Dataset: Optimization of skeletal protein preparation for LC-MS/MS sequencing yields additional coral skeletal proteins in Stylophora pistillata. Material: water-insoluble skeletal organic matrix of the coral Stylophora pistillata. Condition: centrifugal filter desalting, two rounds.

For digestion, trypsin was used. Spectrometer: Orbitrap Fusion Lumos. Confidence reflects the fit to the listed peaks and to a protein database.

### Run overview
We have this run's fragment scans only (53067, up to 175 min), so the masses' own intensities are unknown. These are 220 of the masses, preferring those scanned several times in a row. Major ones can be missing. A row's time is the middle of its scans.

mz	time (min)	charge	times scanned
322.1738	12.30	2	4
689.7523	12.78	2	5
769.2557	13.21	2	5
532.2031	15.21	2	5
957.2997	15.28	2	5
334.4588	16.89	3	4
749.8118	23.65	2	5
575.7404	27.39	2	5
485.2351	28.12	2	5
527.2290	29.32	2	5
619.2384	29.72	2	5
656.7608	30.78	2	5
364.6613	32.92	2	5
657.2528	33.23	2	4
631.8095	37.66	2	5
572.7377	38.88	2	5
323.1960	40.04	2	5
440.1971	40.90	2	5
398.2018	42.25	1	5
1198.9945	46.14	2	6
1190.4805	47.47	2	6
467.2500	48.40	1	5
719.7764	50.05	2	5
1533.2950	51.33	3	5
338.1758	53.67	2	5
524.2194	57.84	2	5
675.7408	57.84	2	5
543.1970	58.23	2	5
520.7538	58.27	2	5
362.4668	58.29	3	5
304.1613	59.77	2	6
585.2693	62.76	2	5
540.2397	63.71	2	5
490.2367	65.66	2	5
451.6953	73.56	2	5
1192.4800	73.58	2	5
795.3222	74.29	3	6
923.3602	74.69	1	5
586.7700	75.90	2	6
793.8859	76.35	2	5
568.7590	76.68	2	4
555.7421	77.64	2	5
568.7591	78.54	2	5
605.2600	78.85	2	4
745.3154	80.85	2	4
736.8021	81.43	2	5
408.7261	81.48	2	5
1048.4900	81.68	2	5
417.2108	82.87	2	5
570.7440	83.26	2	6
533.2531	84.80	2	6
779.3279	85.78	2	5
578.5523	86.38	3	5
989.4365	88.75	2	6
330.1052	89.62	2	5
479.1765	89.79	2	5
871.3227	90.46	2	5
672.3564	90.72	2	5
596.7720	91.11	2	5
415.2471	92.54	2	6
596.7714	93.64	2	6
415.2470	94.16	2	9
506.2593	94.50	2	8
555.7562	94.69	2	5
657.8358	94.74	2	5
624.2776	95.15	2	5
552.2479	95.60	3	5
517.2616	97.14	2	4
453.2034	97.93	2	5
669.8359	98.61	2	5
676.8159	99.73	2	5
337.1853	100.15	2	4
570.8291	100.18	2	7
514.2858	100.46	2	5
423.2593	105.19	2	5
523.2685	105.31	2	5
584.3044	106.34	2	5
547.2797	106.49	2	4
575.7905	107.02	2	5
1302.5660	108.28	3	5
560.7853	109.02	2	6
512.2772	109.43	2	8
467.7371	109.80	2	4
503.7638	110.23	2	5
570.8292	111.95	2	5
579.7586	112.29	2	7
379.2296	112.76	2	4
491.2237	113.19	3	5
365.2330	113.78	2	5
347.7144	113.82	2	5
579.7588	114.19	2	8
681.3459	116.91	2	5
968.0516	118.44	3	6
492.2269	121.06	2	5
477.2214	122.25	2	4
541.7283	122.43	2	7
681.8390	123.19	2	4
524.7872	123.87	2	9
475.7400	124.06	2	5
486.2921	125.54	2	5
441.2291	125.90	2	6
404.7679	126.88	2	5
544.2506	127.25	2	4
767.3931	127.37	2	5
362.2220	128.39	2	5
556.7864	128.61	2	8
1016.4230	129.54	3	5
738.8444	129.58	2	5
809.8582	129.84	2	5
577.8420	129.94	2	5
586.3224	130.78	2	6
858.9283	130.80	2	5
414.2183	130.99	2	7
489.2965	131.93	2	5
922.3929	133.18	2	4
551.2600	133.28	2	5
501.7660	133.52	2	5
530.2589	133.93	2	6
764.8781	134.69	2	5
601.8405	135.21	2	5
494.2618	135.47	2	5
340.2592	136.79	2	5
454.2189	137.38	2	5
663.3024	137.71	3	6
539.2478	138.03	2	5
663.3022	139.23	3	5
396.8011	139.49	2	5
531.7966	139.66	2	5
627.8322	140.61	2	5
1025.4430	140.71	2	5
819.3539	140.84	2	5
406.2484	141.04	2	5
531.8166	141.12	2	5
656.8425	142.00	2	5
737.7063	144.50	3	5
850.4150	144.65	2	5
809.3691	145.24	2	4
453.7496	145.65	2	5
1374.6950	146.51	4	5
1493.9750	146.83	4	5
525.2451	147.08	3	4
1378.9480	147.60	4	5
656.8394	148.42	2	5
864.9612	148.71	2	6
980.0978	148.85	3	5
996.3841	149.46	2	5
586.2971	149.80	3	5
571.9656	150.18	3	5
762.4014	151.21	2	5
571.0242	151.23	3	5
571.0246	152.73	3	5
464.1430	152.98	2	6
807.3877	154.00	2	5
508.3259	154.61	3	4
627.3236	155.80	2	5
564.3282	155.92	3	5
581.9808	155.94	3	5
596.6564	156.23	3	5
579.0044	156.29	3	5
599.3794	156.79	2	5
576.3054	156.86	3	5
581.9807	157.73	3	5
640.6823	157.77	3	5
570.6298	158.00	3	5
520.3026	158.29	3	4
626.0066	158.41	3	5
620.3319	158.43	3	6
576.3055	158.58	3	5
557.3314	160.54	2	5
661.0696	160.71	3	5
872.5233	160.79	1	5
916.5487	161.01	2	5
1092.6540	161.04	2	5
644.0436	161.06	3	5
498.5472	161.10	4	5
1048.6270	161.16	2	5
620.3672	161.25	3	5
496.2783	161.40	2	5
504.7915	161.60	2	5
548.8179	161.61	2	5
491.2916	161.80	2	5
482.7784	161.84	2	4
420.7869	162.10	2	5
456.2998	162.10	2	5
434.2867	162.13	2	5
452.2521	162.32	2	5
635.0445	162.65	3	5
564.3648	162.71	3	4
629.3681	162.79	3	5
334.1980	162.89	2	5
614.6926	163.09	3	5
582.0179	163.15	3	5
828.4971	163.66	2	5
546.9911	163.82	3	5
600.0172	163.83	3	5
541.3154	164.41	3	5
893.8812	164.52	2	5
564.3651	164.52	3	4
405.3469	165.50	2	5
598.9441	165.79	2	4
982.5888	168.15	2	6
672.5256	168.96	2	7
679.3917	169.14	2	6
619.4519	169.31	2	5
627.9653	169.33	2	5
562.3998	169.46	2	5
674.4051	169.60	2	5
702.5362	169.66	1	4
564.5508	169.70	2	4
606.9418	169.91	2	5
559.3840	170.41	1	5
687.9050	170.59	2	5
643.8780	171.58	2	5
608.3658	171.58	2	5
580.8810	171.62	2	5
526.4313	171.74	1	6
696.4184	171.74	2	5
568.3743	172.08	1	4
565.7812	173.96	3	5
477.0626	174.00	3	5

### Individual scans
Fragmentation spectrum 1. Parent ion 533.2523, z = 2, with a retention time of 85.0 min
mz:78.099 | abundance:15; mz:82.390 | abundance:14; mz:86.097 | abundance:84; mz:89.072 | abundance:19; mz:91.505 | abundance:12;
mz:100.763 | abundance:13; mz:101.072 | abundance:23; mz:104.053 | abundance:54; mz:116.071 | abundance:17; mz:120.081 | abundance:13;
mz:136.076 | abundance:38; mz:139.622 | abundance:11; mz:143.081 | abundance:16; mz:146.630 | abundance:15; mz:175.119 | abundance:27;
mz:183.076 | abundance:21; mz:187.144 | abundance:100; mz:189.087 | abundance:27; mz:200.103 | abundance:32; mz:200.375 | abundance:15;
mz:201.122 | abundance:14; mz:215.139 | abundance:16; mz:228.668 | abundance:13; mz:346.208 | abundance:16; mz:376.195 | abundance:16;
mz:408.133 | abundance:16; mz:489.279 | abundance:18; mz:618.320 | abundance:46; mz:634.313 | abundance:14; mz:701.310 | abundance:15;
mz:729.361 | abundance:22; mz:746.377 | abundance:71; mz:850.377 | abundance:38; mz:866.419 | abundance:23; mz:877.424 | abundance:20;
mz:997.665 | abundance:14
Proposed peptide: STMQELNSR
ID confidence: firm
Could also be: none
Fragment assignments: 86.097: imm(L/I), 101.072: imm(Q), 104.053: imm(M), 175.119: y1, 189.087: b2, 376.195: y3, 489.279: y4, 618.320: y5, 729.361: y6-NH3, 746.377: y6, 877.424: y7

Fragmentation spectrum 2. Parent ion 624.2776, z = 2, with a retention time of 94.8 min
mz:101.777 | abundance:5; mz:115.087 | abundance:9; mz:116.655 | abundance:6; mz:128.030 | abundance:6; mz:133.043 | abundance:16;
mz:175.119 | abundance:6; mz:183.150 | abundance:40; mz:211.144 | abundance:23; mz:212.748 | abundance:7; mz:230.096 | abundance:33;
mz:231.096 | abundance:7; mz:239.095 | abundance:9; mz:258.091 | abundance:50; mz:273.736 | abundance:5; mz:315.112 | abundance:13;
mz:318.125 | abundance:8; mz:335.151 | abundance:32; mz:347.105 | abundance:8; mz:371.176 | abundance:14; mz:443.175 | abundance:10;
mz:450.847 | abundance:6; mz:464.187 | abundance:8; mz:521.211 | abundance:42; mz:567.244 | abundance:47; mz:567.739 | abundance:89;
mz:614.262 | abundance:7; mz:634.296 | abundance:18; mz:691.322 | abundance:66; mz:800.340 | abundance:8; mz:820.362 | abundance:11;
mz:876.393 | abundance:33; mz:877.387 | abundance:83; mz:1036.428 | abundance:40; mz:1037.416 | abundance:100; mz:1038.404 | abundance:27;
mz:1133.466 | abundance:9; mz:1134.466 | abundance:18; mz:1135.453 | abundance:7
Proposed peptide: IPC(+57.02)GQ(+0.98)GLGEC(+57.02)R
ID confidence: firm
Could also be: none
Fragment assignments: 133.043: imm(C(cam)), 175.119: y1, 183.150: a2, 211.144: b2, 230.096: internal PC(+57.02)-CO, 258.091: internal PC(+57.02), 315.112: internal PC(+57.02)G, 318.125: y2-NH3, 335.151: y2, 347.105: internal C(+57.02)GQ(+0.98), 371.176: b3, 464.187: y3, 521.211: y4, 567.739: y10++, 614.262: b6, 634.296: y5, 691.322: y6, 820.362: y7, 877.387: y8, 1037.416: y9, 1134.466: y10

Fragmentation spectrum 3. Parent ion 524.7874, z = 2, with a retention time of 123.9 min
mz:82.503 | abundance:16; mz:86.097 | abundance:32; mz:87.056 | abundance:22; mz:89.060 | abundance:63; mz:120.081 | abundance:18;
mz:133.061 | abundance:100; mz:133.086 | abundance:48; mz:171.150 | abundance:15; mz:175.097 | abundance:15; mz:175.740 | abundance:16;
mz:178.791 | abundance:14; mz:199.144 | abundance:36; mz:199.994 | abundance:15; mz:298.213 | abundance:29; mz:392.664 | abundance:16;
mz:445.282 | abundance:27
Proposed peptide: VVVFVTDGVN
ID confidence: good
Could also be: none
Fragment assignments: 87.056: imm(N), 120.081: imm(F), 133.061: y1, 171.150: a2, 199.144: b2, 298.213: b3, 445.282: b4

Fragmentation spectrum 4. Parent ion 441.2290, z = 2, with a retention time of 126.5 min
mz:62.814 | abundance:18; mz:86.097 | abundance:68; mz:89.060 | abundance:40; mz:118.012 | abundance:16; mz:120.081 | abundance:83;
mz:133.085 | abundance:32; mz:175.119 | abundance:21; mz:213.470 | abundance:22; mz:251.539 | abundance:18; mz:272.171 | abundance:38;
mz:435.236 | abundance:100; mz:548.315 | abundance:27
Proposed peptide: EGFIYPR
ID confidence: firm
Could also be: none
Fragment assignments: 86.097: imm(L/I), 120.081: imm(F), 175.119: y1, 272.171: y2, 435.236: y3, 548.315: y4

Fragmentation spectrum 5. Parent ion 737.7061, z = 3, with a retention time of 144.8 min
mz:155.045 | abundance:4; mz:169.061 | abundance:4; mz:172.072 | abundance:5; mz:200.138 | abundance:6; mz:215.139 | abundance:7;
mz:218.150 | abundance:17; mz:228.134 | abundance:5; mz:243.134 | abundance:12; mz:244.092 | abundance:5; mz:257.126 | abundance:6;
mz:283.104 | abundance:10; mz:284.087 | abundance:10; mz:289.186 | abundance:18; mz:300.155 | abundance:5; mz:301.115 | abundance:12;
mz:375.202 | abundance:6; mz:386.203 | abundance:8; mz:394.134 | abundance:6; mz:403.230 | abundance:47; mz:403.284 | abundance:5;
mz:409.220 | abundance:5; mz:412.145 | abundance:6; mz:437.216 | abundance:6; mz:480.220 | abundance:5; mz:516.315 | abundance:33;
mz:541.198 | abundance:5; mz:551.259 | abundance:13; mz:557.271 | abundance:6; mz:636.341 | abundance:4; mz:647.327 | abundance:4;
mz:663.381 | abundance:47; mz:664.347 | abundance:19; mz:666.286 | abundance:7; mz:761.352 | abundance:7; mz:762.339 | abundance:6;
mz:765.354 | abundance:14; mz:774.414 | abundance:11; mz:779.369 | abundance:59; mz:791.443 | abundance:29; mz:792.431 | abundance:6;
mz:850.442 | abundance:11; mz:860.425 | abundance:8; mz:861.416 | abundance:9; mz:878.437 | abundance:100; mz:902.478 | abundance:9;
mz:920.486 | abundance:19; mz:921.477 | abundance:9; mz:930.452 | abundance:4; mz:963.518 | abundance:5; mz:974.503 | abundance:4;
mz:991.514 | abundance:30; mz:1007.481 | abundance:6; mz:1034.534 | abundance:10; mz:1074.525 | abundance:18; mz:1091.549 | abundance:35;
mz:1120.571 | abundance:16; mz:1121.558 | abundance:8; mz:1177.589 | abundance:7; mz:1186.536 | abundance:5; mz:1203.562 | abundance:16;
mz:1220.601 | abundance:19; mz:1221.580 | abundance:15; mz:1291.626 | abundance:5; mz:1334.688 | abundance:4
Proposed peptide: LGEHNIDVLEGNEQFINAAK
ID confidence: firm
Could also be: none
Fragment assignments: 172.072: internal GN, 200.138: y2-H2O, 215.139: internal LE-CO, 218.150: y2, 228.134: internal NI, 243.134: internal LE, 244.092: internal NE, 257.126: internal NAA, 283.104: internal EGN-H2O, 289.186: y3, 300.155: b3, 301.115: internal EGN, 375.202: internal FIN, 386.203: y4-NH3, 403.230: y4, 409.220: a4, 437.216: b4, 480.220: internal HNID, 516.315: y5, 551.259: b5, 663.381: y6, 664.347: b6, 761.352: b7-H2O, 762.339: b7-NH3, 774.414: y7-NH3, 779.369: b7, 791.443: y7, 850.442: a8, 860.425: b8-H2O, 861.416: b8-NH3, 878.437: b8, 902.478: y8-H2O, 920.486: y8, 974.503: b9-NH3, 991.514: b9, 1034.534: y9, 1074.525: y10-NH3, 1091.549: y10, 1120.571: b10, 1177.589: b11, 1203.562: y11-NH3, 1220.601: y11, 1291.626: b12

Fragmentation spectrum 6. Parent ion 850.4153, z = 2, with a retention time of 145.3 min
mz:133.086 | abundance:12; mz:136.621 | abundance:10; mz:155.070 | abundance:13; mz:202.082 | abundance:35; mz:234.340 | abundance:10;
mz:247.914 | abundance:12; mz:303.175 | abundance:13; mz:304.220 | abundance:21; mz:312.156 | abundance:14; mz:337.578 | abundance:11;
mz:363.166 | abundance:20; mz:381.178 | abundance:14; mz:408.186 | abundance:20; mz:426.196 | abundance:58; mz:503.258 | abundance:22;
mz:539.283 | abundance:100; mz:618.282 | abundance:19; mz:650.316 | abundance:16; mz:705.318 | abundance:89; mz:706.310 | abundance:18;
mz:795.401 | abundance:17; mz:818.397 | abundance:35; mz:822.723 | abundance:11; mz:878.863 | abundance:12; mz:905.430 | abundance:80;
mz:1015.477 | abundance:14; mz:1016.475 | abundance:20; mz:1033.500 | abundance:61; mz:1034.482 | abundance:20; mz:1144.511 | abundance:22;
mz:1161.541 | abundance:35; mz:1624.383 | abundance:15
Proposed peptide: (-17.03)-QISNLQQSISDAEQR
ID confidence: firm
Could also be: none
Fragment assignments: 202.082: internal SN, 303.175: y2, 312.156: b3, 408.186: b4-H2O, 426.196: b4, 503.258: y4, 539.283: b5, 618.282: y5, 650.316: b6-NH3, 705.318: y6, 795.401: b7, 818.397: y7, 905.430: y8, 1015.477: y9-H2O, 1016.475: y9-NH3, 1033.500: y9, 1144.511: y10-NH3, 1161.541: y10

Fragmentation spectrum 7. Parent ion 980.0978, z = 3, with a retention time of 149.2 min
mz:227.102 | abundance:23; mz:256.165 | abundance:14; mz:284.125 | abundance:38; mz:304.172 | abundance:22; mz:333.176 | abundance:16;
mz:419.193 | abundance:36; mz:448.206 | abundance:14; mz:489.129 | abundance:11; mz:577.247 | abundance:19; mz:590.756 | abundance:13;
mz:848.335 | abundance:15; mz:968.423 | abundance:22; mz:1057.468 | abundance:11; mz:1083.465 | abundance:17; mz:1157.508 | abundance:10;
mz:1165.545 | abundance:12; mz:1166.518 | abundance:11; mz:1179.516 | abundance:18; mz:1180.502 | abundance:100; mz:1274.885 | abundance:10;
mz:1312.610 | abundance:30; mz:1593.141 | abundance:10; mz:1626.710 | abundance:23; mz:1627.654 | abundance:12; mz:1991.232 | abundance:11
Proposed peptide: GVVTDDDKYTAFPEGYPN(+0.98)YEVEDGEK
ID confidence: good
Could also be: none
Fragment assignments: 227.102: internal PE, 256.165: b3, 284.125: internal PEG, 333.176: y3, 448.206: y4, 577.247: y5, 590.756: y10++, 968.423: y8, 1083.465: y9, 1165.545: b11, 1180.502: y10, 1312.610: b12

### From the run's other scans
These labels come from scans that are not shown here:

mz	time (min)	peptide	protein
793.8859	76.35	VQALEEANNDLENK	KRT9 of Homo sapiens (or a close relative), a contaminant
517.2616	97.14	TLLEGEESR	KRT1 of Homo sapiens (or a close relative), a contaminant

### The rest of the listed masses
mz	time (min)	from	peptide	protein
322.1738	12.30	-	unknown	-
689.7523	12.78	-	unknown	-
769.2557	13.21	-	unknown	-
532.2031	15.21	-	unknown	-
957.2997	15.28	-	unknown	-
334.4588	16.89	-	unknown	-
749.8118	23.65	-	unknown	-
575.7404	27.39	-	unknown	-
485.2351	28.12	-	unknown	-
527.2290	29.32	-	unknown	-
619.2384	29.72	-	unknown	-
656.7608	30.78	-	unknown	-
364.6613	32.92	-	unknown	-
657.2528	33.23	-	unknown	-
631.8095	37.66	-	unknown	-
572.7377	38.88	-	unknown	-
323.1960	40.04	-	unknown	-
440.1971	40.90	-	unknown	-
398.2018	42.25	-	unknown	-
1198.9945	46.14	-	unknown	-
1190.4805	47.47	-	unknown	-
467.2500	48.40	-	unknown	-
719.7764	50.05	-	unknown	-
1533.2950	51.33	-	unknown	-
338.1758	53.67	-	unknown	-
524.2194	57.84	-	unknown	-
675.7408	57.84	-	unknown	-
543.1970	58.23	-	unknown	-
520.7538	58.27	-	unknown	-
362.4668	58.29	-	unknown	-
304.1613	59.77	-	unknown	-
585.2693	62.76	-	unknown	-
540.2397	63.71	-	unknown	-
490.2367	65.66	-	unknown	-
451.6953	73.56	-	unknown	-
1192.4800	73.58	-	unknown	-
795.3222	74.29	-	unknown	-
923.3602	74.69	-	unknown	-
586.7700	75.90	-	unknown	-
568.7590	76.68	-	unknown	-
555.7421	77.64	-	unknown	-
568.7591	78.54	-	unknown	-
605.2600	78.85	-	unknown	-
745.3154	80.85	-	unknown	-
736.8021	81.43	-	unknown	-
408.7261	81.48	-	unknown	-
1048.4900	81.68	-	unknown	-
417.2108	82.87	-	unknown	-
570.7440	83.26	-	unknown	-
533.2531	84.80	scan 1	STMQELNSR	KRT9 of Homo sapiens (or a close relative), a contaminant
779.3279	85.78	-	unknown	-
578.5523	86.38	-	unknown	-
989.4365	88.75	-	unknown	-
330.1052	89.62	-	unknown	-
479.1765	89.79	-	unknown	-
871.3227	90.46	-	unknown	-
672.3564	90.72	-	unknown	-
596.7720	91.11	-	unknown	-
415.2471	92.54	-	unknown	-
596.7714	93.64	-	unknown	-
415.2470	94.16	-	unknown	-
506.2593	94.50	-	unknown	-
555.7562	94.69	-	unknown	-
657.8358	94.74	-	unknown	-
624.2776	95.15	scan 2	IPC(+57.02)GQ(+0.98)GLGEC(+57.02)R	Uncharacterized protein (A0A2B4RVF2)
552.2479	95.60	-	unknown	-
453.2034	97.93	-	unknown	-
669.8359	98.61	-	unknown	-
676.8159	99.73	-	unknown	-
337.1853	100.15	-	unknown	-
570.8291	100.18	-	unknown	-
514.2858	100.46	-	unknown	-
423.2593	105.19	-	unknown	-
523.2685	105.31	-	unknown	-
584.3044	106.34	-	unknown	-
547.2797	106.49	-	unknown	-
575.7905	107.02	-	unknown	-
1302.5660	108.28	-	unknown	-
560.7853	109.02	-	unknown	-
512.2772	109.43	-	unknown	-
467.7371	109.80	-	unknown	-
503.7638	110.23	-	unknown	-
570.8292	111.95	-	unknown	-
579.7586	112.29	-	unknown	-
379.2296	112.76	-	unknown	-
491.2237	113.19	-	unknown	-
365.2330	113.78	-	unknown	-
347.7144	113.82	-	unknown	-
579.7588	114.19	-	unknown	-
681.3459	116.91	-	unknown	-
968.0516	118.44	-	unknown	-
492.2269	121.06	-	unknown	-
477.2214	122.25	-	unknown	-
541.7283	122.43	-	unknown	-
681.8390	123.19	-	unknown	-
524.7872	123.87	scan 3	VVVFVTDGVN	MATN3
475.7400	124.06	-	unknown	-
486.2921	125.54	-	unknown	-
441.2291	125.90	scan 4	EGFIYPR	Galaxin-like repeats domain-containing protein (A0A2B4S4I5)
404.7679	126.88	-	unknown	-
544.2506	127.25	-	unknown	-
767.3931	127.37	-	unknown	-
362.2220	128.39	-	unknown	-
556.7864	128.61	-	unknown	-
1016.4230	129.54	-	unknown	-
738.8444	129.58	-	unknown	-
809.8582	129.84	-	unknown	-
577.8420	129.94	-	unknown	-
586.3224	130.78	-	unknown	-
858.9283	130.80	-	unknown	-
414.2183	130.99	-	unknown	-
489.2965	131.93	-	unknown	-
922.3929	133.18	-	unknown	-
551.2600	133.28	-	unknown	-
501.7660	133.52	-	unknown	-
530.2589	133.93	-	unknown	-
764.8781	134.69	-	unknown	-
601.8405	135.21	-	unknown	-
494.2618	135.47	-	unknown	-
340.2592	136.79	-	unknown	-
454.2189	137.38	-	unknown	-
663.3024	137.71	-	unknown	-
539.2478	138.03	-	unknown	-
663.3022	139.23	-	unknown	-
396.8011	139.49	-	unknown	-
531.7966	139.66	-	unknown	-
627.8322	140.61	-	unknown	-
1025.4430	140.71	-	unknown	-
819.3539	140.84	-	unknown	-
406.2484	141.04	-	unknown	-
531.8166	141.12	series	likely a PEG-type polymer or detergent, one of a series 44.026 Da apart in neutral mass	-
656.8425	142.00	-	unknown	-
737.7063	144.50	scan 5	LGEHNIDVLEGNEQFINAAK	Trypsin (P00761) of Sus scrofa, a contaminant
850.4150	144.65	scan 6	(-17.03)-QISNLQQSISDAEQR	KRT1 of Homo sapiens (or a close relative), a contaminant
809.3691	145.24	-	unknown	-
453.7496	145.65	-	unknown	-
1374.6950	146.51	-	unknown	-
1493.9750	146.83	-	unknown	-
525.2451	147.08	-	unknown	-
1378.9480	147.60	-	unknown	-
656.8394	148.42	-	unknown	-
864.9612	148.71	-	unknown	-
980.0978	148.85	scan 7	GVVTDDDKYTAFPEGYPN(+0.98)YEVEDGEK	Uncharacterized protein (A0A2B4SQ90)
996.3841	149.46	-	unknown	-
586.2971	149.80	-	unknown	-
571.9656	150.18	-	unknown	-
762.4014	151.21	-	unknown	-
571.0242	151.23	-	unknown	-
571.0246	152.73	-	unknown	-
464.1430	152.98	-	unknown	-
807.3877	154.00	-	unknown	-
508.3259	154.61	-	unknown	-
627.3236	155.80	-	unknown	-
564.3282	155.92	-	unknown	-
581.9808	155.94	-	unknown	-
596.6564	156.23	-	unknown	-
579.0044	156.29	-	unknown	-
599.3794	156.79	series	likely a PEG-type polymer or detergent, one of a series 44.026 Da apart in neutral mass	-
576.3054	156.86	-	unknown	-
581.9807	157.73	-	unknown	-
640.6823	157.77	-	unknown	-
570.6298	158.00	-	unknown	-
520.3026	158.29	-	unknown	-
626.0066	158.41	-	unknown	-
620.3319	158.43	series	likely a PEG-type polymer or detergent, one of a series 44.026 Da apart in neutral mass	-
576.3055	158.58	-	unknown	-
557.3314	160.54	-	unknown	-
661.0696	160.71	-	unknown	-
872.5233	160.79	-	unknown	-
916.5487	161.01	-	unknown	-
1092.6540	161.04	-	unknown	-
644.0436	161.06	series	likely a PEG-type polymer or detergent, one of a series 44.026 Da apart in neutral mass	-
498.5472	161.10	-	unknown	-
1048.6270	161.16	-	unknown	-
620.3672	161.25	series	likely a PEG-type polymer or detergent, one of a series 44.026 Da apart in neutral mass	-
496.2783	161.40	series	likely a PEG-type polymer or detergent, one of a series 44.026 Da apart in neutral mass	-
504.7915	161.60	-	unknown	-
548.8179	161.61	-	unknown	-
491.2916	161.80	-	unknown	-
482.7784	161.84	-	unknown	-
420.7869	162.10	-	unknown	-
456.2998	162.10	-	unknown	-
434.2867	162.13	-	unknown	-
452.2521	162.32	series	likely a PEG-type polymer or detergent, one of a series 44.026 Da apart in neutral mass	-
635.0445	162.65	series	likely a PEG-type polymer or detergent, one of a series 44.026 Da apart in neutral mass	-
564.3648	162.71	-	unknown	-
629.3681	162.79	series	likely a PEG-type polymer or detergent, one of a series 44.026 Da apart in neutral mass	-
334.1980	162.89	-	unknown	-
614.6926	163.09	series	likely a PEG-type polymer or detergent, one of a series 44.026 Da apart in neutral mass	-
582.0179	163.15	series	likely a PEG-type polymer or detergent, one of a series 44.026 Da apart in neutral mass	-
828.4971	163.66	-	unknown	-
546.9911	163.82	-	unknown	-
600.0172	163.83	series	likely a PEG-type polymer or detergent, one of a series 44.026 Da apart in neutral mass	-
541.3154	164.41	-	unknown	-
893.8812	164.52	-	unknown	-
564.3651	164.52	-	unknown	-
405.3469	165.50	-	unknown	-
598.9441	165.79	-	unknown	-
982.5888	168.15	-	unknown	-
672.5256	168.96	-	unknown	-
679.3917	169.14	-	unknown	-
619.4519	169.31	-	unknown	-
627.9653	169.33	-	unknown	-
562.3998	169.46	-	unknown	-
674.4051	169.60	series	likely a PEG-type polymer or detergent, one of a series 44.026 Da apart in neutral mass	-
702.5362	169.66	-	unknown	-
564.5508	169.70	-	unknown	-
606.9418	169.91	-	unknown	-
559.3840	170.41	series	likely a PEG-type polymer or detergent, one of a series 44.026 Da apart in neutral mass	-
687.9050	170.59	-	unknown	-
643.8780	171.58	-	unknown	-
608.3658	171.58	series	likely a PEG-type polymer or detergent, one of a series 44.026 Da apart in neutral mass	-
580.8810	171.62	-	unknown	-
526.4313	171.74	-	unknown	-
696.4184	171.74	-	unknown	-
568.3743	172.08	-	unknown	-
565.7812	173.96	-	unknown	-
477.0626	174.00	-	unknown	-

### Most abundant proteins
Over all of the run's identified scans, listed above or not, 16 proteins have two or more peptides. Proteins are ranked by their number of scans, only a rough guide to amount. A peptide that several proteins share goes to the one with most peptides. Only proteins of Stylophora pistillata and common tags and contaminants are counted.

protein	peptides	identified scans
Uncharacterized protein (AWC38_SpisGene4534, A0A2B4SQ90)	26	784
Uncharacterized protein (AWC38_SpisGene13927, A0A2B4RVF2)	5	346
Trypsin (P00761, Sus scrofa), a common contaminant	13	305
Keratin, type II cytoskeletal 1 (KRT1, P04264, Homo sapiens), a common contaminant	14	216
Keratin, type I cytoskeletal 10 (KRT10, P13645, Homo sapiens), a common contaminant	12	212
carbonic anhydrase (CA2, C0IX24)	8	156
Uncharacterized protein (AWC38_SpisGene3547, A0A2B4SRX6)	5	156
Keratin, type I cytoskeletal 9 (KRT9, P35527, Homo sapiens), a common contaminant	8	85
Keratin, type II cytoskeletal 2 epidermal (KRT2, P35908, Homo sapiens), a common contaminant	5	84
Apolipophorin (2, A0A2B4RUI0)	7	57
Hemicentin-1 (HMCN1, A0A2B4SKM3)	4	56
CUB domain-containing protein (AWC38_SpisGene1633, A0A2B4SXD0)	2	54
Matrilin-3 (MATN3, A0A2B4SV97)	8	29
Dermcidin (DCD, P81605, Homo sapiens), a common contaminant	2	27
Hephaestin (HEPH, A0A2B4SD74)	2	21
Galaxin-like repeats domain-containing protein (AWC38_SpisGene11963, A0A2B4S4I5)	2	19